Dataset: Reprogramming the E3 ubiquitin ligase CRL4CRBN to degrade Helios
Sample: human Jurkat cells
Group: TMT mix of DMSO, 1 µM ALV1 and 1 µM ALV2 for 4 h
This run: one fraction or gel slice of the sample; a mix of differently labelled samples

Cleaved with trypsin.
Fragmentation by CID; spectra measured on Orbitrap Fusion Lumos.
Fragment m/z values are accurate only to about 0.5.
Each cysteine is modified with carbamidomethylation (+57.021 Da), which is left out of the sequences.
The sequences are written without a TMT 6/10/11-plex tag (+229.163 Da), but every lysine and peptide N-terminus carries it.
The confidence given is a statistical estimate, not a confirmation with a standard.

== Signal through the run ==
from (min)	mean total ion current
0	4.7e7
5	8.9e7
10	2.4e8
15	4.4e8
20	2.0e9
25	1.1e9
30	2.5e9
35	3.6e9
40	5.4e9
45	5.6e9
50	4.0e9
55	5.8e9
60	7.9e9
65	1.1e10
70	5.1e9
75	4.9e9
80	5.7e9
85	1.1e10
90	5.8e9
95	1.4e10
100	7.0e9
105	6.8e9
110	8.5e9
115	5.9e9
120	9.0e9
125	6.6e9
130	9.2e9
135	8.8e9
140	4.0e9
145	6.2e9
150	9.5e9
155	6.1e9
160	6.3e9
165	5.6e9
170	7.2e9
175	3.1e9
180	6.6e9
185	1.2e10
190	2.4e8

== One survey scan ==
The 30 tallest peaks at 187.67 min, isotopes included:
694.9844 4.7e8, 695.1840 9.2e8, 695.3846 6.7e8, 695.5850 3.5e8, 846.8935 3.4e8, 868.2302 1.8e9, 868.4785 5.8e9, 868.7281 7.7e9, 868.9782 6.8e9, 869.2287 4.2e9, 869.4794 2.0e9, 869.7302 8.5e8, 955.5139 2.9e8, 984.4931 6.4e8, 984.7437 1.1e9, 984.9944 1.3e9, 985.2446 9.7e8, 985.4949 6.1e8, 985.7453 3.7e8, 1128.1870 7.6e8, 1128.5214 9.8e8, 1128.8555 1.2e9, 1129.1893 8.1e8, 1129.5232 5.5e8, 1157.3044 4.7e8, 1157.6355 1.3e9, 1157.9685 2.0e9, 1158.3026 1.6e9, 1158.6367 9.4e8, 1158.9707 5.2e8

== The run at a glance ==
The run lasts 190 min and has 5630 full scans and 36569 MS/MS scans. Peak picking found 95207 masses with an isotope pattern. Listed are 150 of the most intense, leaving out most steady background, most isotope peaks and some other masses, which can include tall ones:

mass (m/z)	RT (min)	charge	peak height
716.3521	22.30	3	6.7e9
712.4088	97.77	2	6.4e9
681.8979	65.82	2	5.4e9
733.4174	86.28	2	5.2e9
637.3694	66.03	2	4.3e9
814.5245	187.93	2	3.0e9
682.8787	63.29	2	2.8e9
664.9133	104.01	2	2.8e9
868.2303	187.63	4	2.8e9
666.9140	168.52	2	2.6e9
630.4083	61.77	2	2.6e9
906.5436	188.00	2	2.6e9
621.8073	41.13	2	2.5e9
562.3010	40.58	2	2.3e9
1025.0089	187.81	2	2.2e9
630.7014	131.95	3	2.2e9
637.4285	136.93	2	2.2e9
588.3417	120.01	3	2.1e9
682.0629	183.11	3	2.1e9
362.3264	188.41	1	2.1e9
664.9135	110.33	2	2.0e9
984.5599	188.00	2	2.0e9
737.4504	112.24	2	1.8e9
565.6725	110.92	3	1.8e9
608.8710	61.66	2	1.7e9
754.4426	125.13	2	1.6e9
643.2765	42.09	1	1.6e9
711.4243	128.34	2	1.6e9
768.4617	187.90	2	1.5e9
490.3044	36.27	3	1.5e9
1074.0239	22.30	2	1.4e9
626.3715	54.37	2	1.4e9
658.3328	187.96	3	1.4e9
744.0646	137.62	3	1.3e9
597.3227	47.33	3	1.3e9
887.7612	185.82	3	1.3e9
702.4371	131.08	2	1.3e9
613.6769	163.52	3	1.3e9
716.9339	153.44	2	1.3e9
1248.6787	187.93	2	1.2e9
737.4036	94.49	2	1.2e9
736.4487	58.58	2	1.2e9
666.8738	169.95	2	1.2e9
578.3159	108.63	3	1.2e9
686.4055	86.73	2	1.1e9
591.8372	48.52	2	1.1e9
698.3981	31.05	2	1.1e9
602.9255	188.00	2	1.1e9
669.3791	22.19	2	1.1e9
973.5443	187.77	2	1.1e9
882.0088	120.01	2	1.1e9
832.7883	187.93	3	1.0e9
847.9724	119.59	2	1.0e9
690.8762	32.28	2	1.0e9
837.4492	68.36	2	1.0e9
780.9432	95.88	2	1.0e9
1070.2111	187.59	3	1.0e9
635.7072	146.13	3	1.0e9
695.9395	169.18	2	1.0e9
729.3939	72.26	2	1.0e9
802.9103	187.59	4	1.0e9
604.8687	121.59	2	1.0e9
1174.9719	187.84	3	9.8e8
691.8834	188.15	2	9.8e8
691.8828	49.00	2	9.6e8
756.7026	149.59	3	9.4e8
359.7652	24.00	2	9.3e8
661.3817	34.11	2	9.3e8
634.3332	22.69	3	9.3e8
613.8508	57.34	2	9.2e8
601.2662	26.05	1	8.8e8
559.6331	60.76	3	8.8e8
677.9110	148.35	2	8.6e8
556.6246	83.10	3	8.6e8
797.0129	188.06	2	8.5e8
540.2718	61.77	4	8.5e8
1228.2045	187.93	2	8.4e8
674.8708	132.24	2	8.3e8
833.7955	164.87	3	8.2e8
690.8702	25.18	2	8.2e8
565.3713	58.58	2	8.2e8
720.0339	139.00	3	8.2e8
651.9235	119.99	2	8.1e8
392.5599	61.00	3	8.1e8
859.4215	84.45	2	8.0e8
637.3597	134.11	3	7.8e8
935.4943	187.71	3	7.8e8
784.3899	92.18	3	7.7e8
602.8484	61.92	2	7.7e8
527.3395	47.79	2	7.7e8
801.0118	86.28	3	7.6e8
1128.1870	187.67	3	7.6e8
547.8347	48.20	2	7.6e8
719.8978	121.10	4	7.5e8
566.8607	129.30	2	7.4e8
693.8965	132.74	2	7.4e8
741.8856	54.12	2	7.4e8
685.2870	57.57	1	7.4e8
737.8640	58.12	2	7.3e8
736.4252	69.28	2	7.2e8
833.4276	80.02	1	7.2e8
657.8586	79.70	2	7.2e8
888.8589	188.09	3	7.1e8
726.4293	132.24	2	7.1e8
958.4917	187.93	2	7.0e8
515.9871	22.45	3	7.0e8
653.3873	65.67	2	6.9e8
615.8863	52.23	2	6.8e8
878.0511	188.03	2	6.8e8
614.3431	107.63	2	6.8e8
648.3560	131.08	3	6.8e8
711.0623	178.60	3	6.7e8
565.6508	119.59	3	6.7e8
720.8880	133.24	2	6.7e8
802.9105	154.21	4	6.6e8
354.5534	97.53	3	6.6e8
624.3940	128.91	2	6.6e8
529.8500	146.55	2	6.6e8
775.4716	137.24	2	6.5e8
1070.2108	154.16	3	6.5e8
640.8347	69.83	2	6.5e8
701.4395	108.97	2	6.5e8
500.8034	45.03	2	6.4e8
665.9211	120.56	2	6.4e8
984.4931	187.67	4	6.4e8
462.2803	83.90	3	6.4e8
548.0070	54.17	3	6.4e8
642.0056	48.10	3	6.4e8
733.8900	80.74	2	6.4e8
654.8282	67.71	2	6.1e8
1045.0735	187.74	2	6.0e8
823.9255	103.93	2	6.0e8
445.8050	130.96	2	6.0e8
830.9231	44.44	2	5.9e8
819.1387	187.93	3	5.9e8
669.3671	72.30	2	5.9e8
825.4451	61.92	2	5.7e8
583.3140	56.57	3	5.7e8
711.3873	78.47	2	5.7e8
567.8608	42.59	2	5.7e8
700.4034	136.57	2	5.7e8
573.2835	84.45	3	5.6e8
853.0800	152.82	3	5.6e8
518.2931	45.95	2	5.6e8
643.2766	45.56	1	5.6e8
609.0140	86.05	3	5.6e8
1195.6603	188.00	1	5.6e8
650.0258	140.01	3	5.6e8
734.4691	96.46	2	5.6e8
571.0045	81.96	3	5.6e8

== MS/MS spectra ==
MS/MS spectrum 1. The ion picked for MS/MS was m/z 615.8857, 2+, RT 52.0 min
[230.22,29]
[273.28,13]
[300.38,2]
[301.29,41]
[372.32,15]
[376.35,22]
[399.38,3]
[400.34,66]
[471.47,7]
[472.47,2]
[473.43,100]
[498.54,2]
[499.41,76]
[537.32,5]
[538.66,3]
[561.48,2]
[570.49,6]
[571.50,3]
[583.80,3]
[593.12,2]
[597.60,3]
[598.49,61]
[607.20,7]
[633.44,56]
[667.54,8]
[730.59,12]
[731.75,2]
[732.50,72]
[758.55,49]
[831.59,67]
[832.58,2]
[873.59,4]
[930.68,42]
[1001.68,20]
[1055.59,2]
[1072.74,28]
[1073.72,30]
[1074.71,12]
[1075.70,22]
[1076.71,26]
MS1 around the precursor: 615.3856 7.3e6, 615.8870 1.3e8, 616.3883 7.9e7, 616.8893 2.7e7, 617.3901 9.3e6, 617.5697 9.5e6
Leading candidate: AVVVCPK [99%]
Source protein: Heterogeneous nuclear ribonucleoprotein U (HNRNPU, Q00839)
Peak identities: 273.28 -> a1, 301.29 -> b1, 372.32 -> a2, 376.35 -> y1, 400.34 -> b2, 471.47 -> a3, 473.43 -> y2, 499.41 -> b3, 570.49 -> a4, 598.49 -> b4, 607.20 -> prec-H2O^2+, 633.44 -> y3, 730.59 -> a5, 732.50 -> y4, 758.55 -> b5, 831.59 -> y5, 832.58 -> y5 isotope, 930.68 -> y6

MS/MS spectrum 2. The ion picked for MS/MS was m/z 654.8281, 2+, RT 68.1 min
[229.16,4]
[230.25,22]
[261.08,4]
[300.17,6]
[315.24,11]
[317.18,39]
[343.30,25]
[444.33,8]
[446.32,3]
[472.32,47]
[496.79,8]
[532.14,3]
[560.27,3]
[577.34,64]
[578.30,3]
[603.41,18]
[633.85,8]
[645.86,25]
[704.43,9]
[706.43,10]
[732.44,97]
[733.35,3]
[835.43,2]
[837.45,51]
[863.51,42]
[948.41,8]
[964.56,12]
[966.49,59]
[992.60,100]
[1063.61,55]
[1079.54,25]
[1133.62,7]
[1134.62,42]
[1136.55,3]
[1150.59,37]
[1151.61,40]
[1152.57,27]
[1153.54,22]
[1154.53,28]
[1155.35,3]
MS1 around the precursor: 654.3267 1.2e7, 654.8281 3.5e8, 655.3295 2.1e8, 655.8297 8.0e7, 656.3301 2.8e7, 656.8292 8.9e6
Leading candidate: LEMEMEAAR [99%]
Source protein: Non-POU domain-containing octamer-binding protein (NONO, Q15233)
Peak identities: 229.16 -> y2-NH3, 300.17 -> y3-NH3, 315.24 -> a1, 317.18 -> y3, 343.30 -> b1, 444.33 -> a2, 446.32 -> y4, 472.32 -> b2, 560.27 -> y5-NH3, 577.34 -> y5, 578.30 -> y5 isotope, 603.41 -> b3, 645.86 -> prec-H2O^2+, 704.43 -> a4, 706.43 -> y6, 732.44 -> b4, 733.35 -> b4 isotope, 835.43 -> a5, 837.45 -> y7, 863.51 -> b5, 948.41 -> y8-H2O, 964.56 -> a6, 966.49 -> y8, 992.60 -> b6, 1063.61 -> b7, 1134.62 -> b8

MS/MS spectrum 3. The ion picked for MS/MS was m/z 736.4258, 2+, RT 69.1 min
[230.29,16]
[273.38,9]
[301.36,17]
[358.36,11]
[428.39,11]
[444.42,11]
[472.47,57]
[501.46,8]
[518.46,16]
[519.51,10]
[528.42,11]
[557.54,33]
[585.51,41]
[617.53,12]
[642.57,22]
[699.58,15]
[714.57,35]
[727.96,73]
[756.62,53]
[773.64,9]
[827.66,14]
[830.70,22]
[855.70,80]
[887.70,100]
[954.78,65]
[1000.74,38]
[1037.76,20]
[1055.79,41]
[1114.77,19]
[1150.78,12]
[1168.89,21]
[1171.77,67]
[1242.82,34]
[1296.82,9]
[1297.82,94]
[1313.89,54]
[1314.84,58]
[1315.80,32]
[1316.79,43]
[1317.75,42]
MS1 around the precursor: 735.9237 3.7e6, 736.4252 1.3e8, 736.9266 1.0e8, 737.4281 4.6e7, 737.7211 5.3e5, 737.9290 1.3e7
Leading candidate: AGNLGGGVVTIER [99%]
Source protein: Large ribosomal subunit protein eL22 (RPL22, P35268)
Peak identities: 273.38 -> a1, 301.36 -> b1, 358.36 -> b2, 444.42 -> a3, 472.47 -> b3, 518.46 -> y4, 557.54 -> a4, 585.51 -> b4, 617.53 -> y5, 642.57 -> b5, 699.58 -> b6, 756.62 -> b7, 773.64 -> y7, 827.66 -> a8, 830.70 -> y8, 855.70 -> b8, 887.70 -> y9, 954.78 -> b9, 1000.74 -> y10, 1037.76 -> b10-H2O, 1055.79 -> b10, 1114.77 -> y11, 1150.78 -> b11-H2O, 1168.89 -> b11, 1171.77 -> y12, 1297.82 -> b12

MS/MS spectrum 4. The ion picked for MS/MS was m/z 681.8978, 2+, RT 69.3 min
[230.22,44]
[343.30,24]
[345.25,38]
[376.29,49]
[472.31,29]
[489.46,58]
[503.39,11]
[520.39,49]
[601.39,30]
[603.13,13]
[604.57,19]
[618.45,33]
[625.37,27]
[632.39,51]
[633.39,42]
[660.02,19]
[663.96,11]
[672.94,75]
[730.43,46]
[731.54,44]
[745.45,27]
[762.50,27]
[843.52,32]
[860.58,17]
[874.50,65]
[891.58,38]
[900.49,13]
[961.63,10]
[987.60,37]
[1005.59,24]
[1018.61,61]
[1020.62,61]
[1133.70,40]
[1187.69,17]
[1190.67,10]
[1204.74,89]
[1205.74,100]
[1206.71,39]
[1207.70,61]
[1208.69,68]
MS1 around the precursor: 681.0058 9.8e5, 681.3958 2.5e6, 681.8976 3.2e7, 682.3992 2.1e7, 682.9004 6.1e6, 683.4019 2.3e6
Leading candidate: DGTELELK [99%]
Source protein: Delta(14)-sterol reductase LBR (LBR, Q14739)
Peak identities: 345.25 -> b1, 376.29 -> y1, 472.31 -> y2-NH3 or y6-H2O^2+, 489.46 -> y2, 503.39 -> b3, 618.45 -> y3, 632.39 -> b4, 672.94 -> prec-H2O^2+, 731.54 -> y4, 745.45 -> b5, 860.58 -> y5, 874.50 -> b6, 961.63 -> y6, 987.60 -> b7, 1018.61 -> y7

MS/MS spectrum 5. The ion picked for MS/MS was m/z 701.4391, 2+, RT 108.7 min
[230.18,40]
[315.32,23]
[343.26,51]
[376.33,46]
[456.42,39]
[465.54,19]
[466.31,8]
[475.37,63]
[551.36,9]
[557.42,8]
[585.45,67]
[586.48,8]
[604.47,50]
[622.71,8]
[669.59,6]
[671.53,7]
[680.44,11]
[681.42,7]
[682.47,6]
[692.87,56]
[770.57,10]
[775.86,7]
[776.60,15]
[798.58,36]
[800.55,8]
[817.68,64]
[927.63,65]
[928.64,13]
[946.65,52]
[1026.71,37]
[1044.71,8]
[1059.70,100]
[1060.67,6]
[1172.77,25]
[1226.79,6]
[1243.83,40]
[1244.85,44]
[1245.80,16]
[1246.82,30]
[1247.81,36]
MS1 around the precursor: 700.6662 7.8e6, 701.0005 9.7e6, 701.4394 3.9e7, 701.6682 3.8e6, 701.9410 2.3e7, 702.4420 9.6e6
Leading candidate: ILENVEVK [99%]
Source protein: Peptidyl-prolyl cis-trans isomerase D (PPID, Q08752)
Peak identities: 315.32 -> a1, 343.26 -> b1, 376.33 -> y1, 456.42 -> b2, 475.37 -> y2, 557.42 -> a3, 585.45 -> b3, 604.47 -> y3, 671.53 -> a4, 692.87 -> prec-H2O^2+, 770.57 -> a5, 798.58 -> b5, 800.55 -> y5-NH3, 817.68 -> y5, 927.63 -> b6, 946.65 -> y6, 1026.71 -> b7, 1059.70 -> y7, 1060.67 -> y7 isotope

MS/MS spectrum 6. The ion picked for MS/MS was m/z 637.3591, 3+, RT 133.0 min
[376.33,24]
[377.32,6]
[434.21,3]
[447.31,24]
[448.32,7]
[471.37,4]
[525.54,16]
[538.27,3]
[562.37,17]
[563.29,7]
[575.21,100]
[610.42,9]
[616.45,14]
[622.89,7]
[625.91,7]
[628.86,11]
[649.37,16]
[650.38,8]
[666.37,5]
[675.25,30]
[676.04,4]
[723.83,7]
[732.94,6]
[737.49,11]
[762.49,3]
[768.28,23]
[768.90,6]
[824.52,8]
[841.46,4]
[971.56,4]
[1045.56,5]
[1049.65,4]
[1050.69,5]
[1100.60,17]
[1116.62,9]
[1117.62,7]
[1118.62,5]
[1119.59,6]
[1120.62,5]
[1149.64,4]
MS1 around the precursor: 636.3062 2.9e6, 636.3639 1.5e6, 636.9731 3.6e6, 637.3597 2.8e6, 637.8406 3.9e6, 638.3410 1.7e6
Leading candidate: QISQAYEVLSDAK [99%]
Source protein: DnaJ homolog subfamily A member 1 (DNAJA1, P31689)
Peak identities: 376.33 -> y1, 377.32 -> y1 isotope, 447.31 -> y2, 448.32 -> y2 isotope, 471.37 -> b2, 525.54 -> b7^2+, 562.37 -> y3, 563.29 -> y3 isotope, 575.21 -> b8^2+, 649.37 -> y4, 650.38 -> y4 isotope, 675.25 -> b10^2+, 762.49 -> y5, 768.28 -> b12^2+ or y12-H2O^2+, 1049.65 -> b7

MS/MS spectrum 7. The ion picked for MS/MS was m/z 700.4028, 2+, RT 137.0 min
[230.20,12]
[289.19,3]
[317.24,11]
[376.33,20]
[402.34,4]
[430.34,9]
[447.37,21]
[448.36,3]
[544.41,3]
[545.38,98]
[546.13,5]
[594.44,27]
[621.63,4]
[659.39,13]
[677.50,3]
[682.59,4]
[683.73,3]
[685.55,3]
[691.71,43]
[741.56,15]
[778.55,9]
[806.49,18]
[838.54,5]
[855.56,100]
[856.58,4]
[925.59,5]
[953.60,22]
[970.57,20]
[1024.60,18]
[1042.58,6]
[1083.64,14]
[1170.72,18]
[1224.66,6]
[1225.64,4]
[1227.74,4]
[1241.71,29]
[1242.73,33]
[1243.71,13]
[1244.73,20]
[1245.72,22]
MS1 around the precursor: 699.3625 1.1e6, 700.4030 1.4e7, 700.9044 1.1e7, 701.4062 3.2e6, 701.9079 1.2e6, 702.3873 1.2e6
Leading candidate: SLDNFFAK [99%]
Source protein: Protein CDV3 homolog (CDV3, Q9UKY7)
Peak identities: 289.19 -> a1, 317.24 -> b1, 376.33 -> y1, 402.34 -> a2, 430.34 -> b2, 447.37 -> y2, 448.36 -> y2 isotope, 545.38 -> b3, 594.44 -> y3, 659.39 -> b4, 691.71 -> prec-H2O^2+, 741.56 -> y4, 806.49 -> b5, 838.54 -> y5-NH3, 855.56 -> y5, 856.58 -> y5 isotope, 925.59 -> a6, 953.60 -> b6, 970.57 -> y6, 1024.60 -> b7, 1083.64 -> y7

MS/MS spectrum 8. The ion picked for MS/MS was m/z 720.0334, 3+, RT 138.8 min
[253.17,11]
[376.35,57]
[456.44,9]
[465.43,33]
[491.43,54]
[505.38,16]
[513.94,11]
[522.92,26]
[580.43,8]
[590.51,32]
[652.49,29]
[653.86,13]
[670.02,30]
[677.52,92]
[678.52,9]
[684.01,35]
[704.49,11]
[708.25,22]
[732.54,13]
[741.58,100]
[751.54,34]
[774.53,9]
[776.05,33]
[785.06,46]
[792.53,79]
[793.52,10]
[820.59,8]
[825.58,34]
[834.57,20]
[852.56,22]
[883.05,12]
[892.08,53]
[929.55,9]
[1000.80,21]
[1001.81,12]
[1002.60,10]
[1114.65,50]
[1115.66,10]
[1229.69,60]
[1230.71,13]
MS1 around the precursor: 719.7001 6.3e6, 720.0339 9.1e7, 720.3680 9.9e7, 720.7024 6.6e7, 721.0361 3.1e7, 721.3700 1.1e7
Leading candidate: GFAFVTFDDHDSVDK [99%]
Source protein: Heterogeneous nuclear ribonucleoprotein A1 (HNRNPA1, P09651) (or a close relative)
Peak identities: 376.35 -> y1, 465.43 -> y6^2+, 491.43 -> y2, 505.38 -> b3, 513.94 -> y7-H2O^2+, 522.92 -> y7^2+, 580.43 -> y8^2+, 590.51 -> y3, 652.49 -> b4, 653.86 -> y9^2+, 677.52 -> y4, 678.52 -> y4 isotope, 684.01 -> b10^2+, 704.49 -> y10^2+, 732.54 -> b11-H2O^2+, 741.58 -> b11^2+, 751.54 -> b5, 774.53 -> y5-H2O, 776.05 -> b12-H2O^2+, 785.06 -> b12^2+, 792.53 -> y5, 793.52 -> y5 isotope, 825.58 -> b13-H2O^2+, 834.57 -> b6-H2O or b13^2+, 852.56 -> b6, 883.05 -> b14-H2O^2+, 892.08 -> b14^2+, 929.55 -> y6, 1114.65 -> b8, 1115.66 -> b8 isotope, 1229.69 -> b9, 1230.71 -> b9 isotope

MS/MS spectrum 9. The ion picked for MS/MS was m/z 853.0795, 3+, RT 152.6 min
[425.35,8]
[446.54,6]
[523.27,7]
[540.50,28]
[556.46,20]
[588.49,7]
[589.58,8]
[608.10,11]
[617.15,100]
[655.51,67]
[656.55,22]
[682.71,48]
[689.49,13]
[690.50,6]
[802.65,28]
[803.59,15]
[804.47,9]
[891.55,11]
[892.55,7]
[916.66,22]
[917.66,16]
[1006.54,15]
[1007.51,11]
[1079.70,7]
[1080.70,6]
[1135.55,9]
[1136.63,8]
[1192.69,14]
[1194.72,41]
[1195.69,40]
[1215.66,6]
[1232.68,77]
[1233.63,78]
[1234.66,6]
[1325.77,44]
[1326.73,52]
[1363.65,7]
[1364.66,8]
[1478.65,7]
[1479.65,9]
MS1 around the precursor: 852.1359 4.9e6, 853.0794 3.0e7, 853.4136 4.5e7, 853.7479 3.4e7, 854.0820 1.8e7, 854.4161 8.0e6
Leading candidate: VNIVFNYDMPEDSDTYLHR [99%]
Source protein: ATP-dependent RNA helicase DDX39A (DDX39A, O00148)
Peak identities: 446.54 -> y7^2+, 540.50 -> b7^2+, 556.46 -> b3, 588.49 -> y4, 608.10 -> y10-H2O^2+, 617.15 -> y10^2+, 655.51 -> b4, 656.55 -> b4 isotope, 682.71 -> y11^2+, 689.49 -> y5, 690.50 -> y5 isotope, 802.65 -> b5, 803.59 -> b5 isotope, 804.47 -> y6, 891.55 -> y7, 892.55 -> y7 isotope, 916.66 -> b6, 917.66 -> b6 isotope, 1006.54 -> y8, 1007.51 -> y8 isotope, 1079.70 -> b7, 1080.70 -> b7 isotope, 1135.55 -> y9, 1136.63 -> y9 isotope, 1194.72 -> b8, 1215.66 -> y10-NH3, 1232.68 -> y10, 1325.77 -> b9, 1363.65 -> y11, 1478.65 -> y12

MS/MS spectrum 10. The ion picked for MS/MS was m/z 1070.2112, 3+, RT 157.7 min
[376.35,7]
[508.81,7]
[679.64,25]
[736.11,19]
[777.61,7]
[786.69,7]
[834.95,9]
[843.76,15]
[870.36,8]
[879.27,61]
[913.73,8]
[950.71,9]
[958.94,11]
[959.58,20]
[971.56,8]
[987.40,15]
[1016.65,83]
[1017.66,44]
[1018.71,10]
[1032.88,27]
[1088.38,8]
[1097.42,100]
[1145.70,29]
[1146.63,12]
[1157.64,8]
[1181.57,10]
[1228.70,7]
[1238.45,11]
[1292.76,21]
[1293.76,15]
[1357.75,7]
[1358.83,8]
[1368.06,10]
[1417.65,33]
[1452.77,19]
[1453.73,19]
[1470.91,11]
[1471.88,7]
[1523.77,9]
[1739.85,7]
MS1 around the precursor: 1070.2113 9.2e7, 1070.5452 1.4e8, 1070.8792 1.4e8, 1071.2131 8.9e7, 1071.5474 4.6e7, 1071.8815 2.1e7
Leading candidate: AYHEQLSVAEITNACFEPANQMVK [99%]
Source protein: Tubulin alpha-1A chain (TUBA1A, Q71U36) (or a close relative)
Peak identities: 376.35 -> y1, 508.81 -> y7^2+, 679.64 -> b10^2+, 736.11 -> b11^2+, 777.61 -> b12-H2O^2+, 786.69 -> b12^2+, 843.76 -> b13^2+, 879.27 -> b14^2+, 958.94 -> b15^2+, 971.56 -> b6, 1016.65 -> y7, 1017.66 -> y7 isotope, 1032.88 -> b16^2+, 1097.42 -> b17^2+, 1145.70 -> y8, 1146.63 -> y8 isotope, 1157.64 -> b8, 1181.57 -> b19^2+, 1228.70 -> b9, 1238.45 -> b20^2+, 1292.76 -> y9, 1293.76 -> y9 isotope, 1357.75 -> b10, 1358.83 -> b22-H2O^2+, 1368.06 -> b22^2+, 1417.65 -> b23^2+, 1452.77 -> y10, 1453.73 -> b11-NH3, 1470.91 -> b11, 1471.88 -> b11 isotope, 1523.77 -> y11, 1739.85 -> b14-NH3

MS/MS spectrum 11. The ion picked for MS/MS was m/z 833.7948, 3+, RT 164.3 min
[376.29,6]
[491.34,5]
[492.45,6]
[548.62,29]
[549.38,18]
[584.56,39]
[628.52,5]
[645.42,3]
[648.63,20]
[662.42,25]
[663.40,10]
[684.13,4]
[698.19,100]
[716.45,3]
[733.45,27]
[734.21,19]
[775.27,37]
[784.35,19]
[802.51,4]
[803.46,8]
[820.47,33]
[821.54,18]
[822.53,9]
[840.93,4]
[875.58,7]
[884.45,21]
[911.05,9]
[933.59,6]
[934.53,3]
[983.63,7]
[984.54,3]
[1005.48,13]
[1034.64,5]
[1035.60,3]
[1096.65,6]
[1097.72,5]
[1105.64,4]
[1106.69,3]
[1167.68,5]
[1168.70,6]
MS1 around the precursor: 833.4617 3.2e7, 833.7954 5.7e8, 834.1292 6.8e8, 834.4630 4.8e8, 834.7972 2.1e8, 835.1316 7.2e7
Leading candidate: PVTTPEEIAQVATISANGDK [99%]
Source protein: 60 kDa heat shock protein, mitochondrial (HSPD1, P10809)
Peak identities: 376.29 -> y1, 491.34 -> y2, 584.56 -> b9^2+, 628.52 -> b4, 645.42 -> y4-NH3, 648.63 -> b10^2+, 662.42 -> y4, 663.40 -> y4 isotope, 698.19 -> b11^2+, 716.45 -> y5-NH3, 733.45 -> y5, 775.27 -> b13-H2O^2+, 784.35 -> b13^2+, 802.51 -> y6-H2O, 803.46 -> y6-NH3, 820.47 -> y6, 821.54 -> y6 isotope, 884.45 -> b15^2+, 933.59 -> y7, 934.53 -> y7 isotope, 983.63 -> b7, 984.54 -> b7 isotope, 1005.48 -> b18^2+, 1034.64 -> y8, 1035.60 -> y8 isotope, 1096.65 -> b8, 1105.64 -> y9, 1106.69 -> y9 isotope, 1167.68 -> b9

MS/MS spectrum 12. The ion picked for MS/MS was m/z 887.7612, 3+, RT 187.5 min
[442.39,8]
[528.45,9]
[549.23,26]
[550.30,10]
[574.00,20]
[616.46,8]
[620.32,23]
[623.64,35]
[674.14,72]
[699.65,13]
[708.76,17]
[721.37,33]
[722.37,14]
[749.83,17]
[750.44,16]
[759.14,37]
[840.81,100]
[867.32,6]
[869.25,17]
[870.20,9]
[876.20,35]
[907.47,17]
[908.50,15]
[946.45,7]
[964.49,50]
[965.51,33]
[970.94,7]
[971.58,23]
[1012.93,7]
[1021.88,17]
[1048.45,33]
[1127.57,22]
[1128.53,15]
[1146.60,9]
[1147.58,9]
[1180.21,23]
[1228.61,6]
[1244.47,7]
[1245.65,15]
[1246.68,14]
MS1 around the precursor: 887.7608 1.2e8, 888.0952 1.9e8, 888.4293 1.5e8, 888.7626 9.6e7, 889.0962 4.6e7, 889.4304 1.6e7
Leading candidate: LVSSPCCIVTSTYGWTANMER [99%]
Source protein: Heat shock protein HSP 90-beta (HSP90AB1, P08238)
Peak identities: 442.39 -> b2, 549.23 -> y4, 550.30 -> y4 isotope, 574.00 -> b8^2+, 616.46 -> b4, 620.32 -> y5, 674.14 -> b10^2+, 721.37 -> y6, 722.37 -> y6 isotope, 749.83 -> y13-NH3^2+ or y13-H2O^2+, 759.14 -> b12-H2O^2+, 869.25 -> b14-H2O^2+, 907.47 -> y7, 946.45 -> y8-H2O, 964.49 -> y8, 965.51 -> y8 isotope, 970.94 -> b15^2+, 1021.88 -> b16^2+, 1127.57 -> y9, 1128.53 -> y9 isotope, 1146.60 -> b8, 1228.61 -> y10, 1244.47 -> b20^2+, 1245.65 -> b9, 1246.68 -> b9 isotope

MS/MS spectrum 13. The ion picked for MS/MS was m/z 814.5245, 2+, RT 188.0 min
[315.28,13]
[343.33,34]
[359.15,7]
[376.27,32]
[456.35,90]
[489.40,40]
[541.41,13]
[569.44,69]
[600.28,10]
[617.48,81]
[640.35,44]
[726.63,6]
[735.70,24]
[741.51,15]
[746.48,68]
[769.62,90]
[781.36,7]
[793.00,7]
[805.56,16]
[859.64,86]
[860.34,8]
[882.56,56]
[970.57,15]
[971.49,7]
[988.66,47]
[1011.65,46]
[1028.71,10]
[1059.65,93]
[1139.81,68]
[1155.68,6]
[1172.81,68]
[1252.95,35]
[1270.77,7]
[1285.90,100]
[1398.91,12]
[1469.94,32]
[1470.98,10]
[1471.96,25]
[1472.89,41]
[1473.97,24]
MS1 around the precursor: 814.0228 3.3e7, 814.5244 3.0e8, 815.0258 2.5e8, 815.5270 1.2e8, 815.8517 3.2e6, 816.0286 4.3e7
Leading candidate: ILLAELEQLK [99%]
Source protein: Vimentin (VIM, P08670)
Peak identities: 315.28 -> a1, 343.33 -> b1, 359.15 -> y1-NH3, 376.27 -> y1, 456.35 -> b2, 489.40 -> y2, 541.41 -> a3, 569.44 -> b3, 617.48 -> y3, 741.51 -> a5, 746.48 -> y4, 769.62 -> b5, 805.56 -> prec-H2O^2+, 859.64 -> y5, 882.56 -> b6, 970.57 -> y6-H2O, 971.49 -> y6-H2O isotope, 988.66 -> y6, 1011.65 -> b7, 1059.65 -> y7, 1139.81 -> b8, 1155.68 -> y8-NH3, 1172.81 -> y8, 1252.95 -> b9, 1285.90 -> y9

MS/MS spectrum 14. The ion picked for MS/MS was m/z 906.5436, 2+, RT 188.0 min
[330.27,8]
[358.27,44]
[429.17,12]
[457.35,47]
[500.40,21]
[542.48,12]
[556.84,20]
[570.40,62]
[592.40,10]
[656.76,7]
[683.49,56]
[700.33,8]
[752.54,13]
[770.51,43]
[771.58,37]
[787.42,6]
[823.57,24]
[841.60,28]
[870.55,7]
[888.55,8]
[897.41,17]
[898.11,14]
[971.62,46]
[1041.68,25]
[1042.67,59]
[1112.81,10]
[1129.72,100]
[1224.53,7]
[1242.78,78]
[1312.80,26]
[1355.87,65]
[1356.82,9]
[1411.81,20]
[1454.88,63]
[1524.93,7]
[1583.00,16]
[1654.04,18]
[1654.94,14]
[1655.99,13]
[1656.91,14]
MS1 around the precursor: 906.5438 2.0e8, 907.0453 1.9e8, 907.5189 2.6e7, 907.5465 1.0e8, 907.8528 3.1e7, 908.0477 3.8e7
Leading candidate: QVLLSAAEAAEVILR [99%]
Source protein: T-complex protein 1 subunit beta (CCT2, P78371)
Peak identities: 330.27 -> a1, 358.27 -> b1, 457.35 -> b2, 500.40 -> y4, 542.48 -> a3, 570.40 -> b3, 683.49 -> b4, 700.33 -> y6, 752.54 -> b5-H2O, 770.51 -> b5, 771.58 -> y7, 823.57 -> b6-H2O, 841.60 -> b6, 897.41 -> prec-H2O^2+, 971.62 -> y9, 1041.68 -> b8, 1042.67 -> y10, 1112.81 -> b9, 1129.72 -> y11, 1242.78 -> y12, 1312.80 -> b11, 1355.87 -> y13, 1356.82 -> y13 isotope, 1411.81 -> b12, 1454.88 -> y14, 1524.93 -> b13

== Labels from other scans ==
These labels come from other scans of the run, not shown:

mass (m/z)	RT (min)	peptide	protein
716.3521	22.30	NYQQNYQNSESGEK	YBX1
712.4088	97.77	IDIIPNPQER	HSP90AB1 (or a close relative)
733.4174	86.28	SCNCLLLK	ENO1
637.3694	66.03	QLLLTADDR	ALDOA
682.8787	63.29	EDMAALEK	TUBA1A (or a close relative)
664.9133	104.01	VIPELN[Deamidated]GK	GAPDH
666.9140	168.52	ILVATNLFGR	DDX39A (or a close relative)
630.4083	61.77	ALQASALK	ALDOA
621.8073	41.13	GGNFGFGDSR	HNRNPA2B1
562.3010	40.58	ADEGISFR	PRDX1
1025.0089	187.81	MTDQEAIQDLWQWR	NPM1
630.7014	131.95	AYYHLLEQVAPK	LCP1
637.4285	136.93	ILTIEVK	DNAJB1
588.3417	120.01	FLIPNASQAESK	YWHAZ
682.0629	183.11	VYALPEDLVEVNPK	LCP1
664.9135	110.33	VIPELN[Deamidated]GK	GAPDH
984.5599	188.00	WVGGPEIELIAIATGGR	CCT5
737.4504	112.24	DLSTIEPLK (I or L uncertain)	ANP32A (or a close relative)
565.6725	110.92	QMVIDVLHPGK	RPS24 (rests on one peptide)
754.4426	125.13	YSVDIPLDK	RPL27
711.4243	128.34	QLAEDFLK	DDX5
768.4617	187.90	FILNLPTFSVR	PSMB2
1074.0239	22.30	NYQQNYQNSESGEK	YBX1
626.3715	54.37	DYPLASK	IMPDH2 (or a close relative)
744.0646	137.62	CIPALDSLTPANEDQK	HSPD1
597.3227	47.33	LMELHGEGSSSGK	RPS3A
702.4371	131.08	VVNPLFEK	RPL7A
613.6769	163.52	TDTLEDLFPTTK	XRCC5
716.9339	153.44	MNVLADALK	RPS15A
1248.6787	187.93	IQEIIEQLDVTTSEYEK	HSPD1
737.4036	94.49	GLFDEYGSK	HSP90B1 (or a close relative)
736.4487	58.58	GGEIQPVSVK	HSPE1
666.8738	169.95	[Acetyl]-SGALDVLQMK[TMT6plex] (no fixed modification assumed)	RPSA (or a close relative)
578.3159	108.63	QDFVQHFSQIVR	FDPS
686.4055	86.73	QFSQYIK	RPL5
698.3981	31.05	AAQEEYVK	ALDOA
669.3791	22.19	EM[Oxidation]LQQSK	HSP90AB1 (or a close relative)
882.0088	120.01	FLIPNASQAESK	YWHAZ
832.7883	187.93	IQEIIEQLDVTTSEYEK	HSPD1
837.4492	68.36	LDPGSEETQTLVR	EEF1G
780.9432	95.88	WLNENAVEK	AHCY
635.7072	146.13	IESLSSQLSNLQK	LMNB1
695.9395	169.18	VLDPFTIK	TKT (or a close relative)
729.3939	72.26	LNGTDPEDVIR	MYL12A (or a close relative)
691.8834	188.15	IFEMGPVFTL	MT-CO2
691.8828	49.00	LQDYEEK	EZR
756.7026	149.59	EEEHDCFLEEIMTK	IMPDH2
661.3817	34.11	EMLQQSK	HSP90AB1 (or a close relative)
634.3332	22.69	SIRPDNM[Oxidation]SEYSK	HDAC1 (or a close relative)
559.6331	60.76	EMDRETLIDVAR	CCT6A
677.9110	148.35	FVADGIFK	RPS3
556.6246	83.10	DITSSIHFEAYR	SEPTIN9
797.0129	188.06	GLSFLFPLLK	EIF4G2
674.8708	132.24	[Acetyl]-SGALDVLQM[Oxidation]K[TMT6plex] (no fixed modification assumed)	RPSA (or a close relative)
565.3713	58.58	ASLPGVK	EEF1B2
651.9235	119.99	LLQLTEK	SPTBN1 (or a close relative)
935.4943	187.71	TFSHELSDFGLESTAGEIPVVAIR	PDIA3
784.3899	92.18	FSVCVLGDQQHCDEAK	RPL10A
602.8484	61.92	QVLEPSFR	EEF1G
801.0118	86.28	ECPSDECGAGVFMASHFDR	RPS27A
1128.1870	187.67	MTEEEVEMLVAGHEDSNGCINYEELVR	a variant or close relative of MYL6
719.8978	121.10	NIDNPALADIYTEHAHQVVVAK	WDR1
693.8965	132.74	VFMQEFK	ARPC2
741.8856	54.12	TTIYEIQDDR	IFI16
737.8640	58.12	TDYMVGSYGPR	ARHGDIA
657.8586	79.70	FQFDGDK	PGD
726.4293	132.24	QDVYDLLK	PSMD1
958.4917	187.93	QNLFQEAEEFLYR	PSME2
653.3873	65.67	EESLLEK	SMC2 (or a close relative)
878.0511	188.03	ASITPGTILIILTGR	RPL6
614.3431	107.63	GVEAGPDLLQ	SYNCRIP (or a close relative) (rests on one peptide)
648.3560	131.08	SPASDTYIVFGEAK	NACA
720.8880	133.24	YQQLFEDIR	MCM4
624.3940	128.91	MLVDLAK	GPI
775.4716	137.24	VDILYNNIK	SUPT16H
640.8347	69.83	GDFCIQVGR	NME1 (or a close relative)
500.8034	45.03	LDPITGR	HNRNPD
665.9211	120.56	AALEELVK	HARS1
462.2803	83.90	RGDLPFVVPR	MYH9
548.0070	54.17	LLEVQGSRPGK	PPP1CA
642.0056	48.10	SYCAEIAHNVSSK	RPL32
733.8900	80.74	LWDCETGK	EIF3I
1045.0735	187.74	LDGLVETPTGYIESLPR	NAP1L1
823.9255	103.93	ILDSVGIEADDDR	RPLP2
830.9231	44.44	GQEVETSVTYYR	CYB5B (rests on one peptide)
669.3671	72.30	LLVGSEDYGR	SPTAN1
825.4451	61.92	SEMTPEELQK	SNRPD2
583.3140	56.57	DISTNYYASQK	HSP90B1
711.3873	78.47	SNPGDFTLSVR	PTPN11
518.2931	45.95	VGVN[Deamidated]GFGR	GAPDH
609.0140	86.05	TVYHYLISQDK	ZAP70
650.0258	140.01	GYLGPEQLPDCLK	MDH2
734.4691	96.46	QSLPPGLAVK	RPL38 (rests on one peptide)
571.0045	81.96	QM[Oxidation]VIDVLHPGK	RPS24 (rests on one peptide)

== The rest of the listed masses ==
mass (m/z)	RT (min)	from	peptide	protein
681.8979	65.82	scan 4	DGTELELK	LBR
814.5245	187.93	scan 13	ILLAELEQLK	VIM
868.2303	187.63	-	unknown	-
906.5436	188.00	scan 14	QVLLSAAEAAEVILR	CCT2
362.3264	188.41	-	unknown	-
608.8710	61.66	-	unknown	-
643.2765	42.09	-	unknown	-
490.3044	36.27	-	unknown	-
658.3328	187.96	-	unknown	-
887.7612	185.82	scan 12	LVSSPCCIVTSTYGWTANMER	HSP90AB1
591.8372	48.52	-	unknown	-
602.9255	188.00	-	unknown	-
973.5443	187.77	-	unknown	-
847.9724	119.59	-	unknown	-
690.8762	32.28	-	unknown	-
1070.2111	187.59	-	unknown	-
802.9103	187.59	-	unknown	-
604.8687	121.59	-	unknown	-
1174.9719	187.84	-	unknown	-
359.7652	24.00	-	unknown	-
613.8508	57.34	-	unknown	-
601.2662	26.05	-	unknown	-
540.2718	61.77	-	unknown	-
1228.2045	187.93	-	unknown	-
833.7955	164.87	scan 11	PVTTPEEIAQVATISANGDK	HSPD1
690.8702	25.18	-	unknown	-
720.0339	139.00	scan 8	GFAFVTFDDHDSVDK	HNRNPA1 (or a close relative)
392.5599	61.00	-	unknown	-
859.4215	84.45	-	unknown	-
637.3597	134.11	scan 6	QISQAYEVLSDAK	DNAJA1
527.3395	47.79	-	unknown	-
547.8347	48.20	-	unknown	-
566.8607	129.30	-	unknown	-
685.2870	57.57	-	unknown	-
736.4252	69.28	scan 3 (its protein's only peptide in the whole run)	AGNLGGGVVTIER	RPL22 (rests on one peptide)
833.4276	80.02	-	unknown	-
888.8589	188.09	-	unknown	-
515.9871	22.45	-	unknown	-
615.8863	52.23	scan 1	AVVVCPK	HNRNPU
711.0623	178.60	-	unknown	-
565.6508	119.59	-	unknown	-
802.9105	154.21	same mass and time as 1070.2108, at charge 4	AYHEQLSVAEITNACFEPANQMVK	TUBA1A (or a close relative)
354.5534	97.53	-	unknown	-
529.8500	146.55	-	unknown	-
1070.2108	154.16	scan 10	AYHEQLSVAEITNACFEPANQMVK	TUBA1A (or a close relative)
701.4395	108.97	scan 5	ILENVEVK	PPID
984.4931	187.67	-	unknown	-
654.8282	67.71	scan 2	LEMEMEAAR	NONO
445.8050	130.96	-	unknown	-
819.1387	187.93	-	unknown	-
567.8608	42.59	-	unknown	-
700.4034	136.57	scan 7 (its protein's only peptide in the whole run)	SLDNFFAK	CDV3 (rests on one peptide)
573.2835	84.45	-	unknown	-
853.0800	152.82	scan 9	VNIVFNYDMPEDSDTYLHR	DDX39A
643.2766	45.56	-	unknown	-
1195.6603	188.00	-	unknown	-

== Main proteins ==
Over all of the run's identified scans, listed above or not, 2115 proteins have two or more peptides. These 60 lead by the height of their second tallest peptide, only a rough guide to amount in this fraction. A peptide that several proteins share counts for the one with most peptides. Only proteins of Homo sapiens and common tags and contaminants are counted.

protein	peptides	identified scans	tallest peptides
Fructose-bisphosphate aldolase A (ALDOA, P04075)	18	34	4.3e9 2.6e9 1.1e9
Plastin-2 (LCP1, P13796)	18	35	2.2e9 2.1e9 4.9e7
Tubulin alpha-1A chain (TUBA1A, Q71U36) (or a close relative)	24	156	2.8e9 1.8e9 6.5e8
Acidic leucine-rich nuclear phosphoprotein 32 family member A (ANP32A, P39687)	5	15	1.8e9 1.7e9 1.7e7
Heat shock protein HSP 90-beta (HSP90AB1, P08238)	31	106	6.4e9 1.3e9 1.1e9
60 kDa heat shock protein, mitochondrial (HSPD1, P10809)	15	103	1.3e9 1.2e9 8.2e8
Actin, cytoplasmic 2 (ACTG1, P63261)	23	45	2.3e9 1.0e9 5.0e8
Inosine-5'-monophosphate dehydrogenase 2 (IMPDH2, P12268)	7	32	1.4e9 9.4e8 4.9e8
Elongation factor 1-gamma (EEF1G, P26641)	7	16	1.0e9 7.7e8 1.1e8
Endoplasmin (HSP90B1, P14625)	8	14	1.2e9 5.7e8 3.2e6
Glyceraldehyde-3-phosphate dehydrogenase (GAPDH, P04406)	20	38	2.8e9 5.6e8 6.3e7
ATP-dependent RNA helicase DDX39A (DDX39A, O00148)	9	30	2.6e9 5.6e8 1.8e7
Farnesyl pyrophosphate synthase (FDPS, P14324)	3	22	1.2e9 5.4e8 6.3e6
Glucose-6-phosphate isomerase (GPI, P06744)	7	35	6.6e8 5.3e8 2.0e8
T-complex protein 1 subunit epsilon (CCT5, P48643)	12	38	2.0e9 5.1e8 3.2e8
Spectrin alpha chain, non-erythrocytic 1 (SPTAN1, Q13813)	25	35	5.9e8 4.9e8 2.6e8
Alpha-enolase (ENO1, P06733)	17	48	5.2e9 4.7e8 8.0e7
Lamin-B1 (LMNB1, P20700)	8	15	1.0e9 4.7e8 4.7e7
Heterogeneous nuclear ribonucleoproteins A2/B1 (HNRNPA2B1, P22626)	10	39	2.5e9 4.6e8 4.1e8
Lactoylglutathione lyase (GLO1, Q04760)	3	11	5.2e8 4.6e8 3.6e6
Probable ATP-dependent RNA helicase DDX5 (DDX5, P17844)	11	19	1.6e9 4.5e8 1.5e8
Cytosolic non-specific dipeptidase (CNDP2, Q96KP4)	3	9	4.7e8 4.5e8 2.9e8
Pre-mRNA-processing-splicing factor 8 (PRPF8, Q6P2Q9)	16	19	4.6e8 4.2e8 1.5e8
Heterogeneous nuclear ribonucleoprotein M (HNRNPM, P52272)	10	48	5.0e8 4.0e8 4.1e7
Spectrin beta chain, non-erythrocytic 1 (SPTBN1, Q01082)	19	41	8.1e8 4.0e8 3.9e8
6-phosphogluconate dehydrogenase, decarboxylating (PGD, P52209)	8	20	7.2e8 3.9e8 3.6e8
Structural maintenance of chromosomes protein 2 (SMC2, O95347)	5	6	6.9e8 3.8e8 2.9e7
Bifunctional purine biosynthesis protein ATIC (ATIC, P31939)	13	35	3.9e8 3.7e8 7.4e7
Vimentin (VIM, P08670)	8	12	3.0e9 3.7e8 9.6e7
Histidine--tRNA ligase, cytoplasmic (HARS1, P12081)	6	9	6.4e8 3.7e8 1.7e8
Non-POU domain-containing octamer-binding protein (NONO, Q15233)	8	69	6.1e8 3.6e8 5.3e7
Nascent polypeptide-associated complex subunit alpha (NACA, Q13765)	3	13	6.8e8 3.5e8 6.9e5
Adenylyl cyclase-associated protein 1 (CAP1, Q01518)	6	8	4.7e8 3.5e8 2.5e8
Small ribosomal subunit protein uS2 (RPSA, P08865)	7	36	1.2e9 3.3e8 5.6e7
DNA replication licensing factor MCM7 (MCM7, P33993)	9	11	3.5e8 3.3e8 4.3e7
DnaJ homolog subfamily B member 1 (DNAJB1, P25685)	6	12	2.2e9 3.2e8 1.1e8
Chromobox protein homolog 3 (CBX3, Q13185)	3	5	4.5e8 3.2e8 1.6e6
TATA-binding protein-associated factor 2N (TAF15, Q92804)	4	30	3.5e8 3.1e8 1.4e7
Phosphoglycerate mutase 1 (PGAM1, P18669)	4	25	5.0e8 3.1e8 2.7e7
WD repeat-containing protein 1 (WDR1, O75083)	8	17	7.5e8 3.0e8 3.6e7
Amino acid transporter heavy chain SLC3A2 (SLC3A2, P08195)	4	7	3.1e8 2.9e8 7.1e6
Talin-1 (TLN1, Q9Y490)	22	38	3.5e8 2.8e8 2.7e8
ATP-dependent RNA helicase A (DHX9, Q08211)	10	21	3.7e8 2.8e8 1.8e8
DNA-dependent protein kinase catalytic subunit (PRKDC, P78527)	13	17	4.3e8 2.8e8 1.2e8
Transaldolase (TALDO1, P37837)	4	12	2.9e8 2.8e8 2.8e7
Pyruvate kinase PKM (PKM, P14618)	15	49	3.0e8 2.7e8 1.3e8
Transcription intermediary factor 1-beta (TRIM28, Q13263)	15	33	3.9e8 2.7e8 1.5e8
Glycylpeptide N-tetradecanoyltransferase 1 (NMT1, P30419)	2	7	4.3e8 2.7e8
Adenosylhomocysteinase (AHCY, P23526)	4	6	1.0e9 2.7e8 4.0e7
ATP-citrate synthase (ACLY, P53396)	11	35	5.3e8 2.6e8 1.0e8
Actin-related protein 2/3 complex subunit 1B (ARPC1B, O15143)	8	9	2.6e8 2.6e8 9.7e7
Eukaryotic translation initiation factor 2 subunit 3B (EIF2S3B, Q2VIR3) (or a close relative)	4	7	3.2e8 2.6e8 5.6e7
Eukaryotic initiation factor 4A-I (EIF4A1, P60842)	12	14	5.0e8 2.5e8 1.7e7
DnaJ homolog subfamily A member 1 (DNAJA1, P31689)	5	9	7.8e8 2.5e8 6.8e7
RNA-binding protein FXR1 (FXR1, P51114)	5	8	2.6e8 2.5e8 2.6e7
RNA transcription, translation and transport factor protein (RTRAF, Q9Y224)	4	5	3.2e8 2.5e8 8.7e6
High mobility group protein B1 (HMGB1, P09429)	7	17	5.4e8 2.4e8 7.2e7
DNA topoisomerase 2-alpha (TOP2A, P11388)	10	11	3.4e8 2.4e8 1.8e8
Annexin A1 (ANXA1, P04083)	4	15	3.6e8 2.3e8 1.1e7
Large ribosomal subunit protein P2 (RPLP2, P05387)	3	6	6.0e8 2.3e8 1.0e6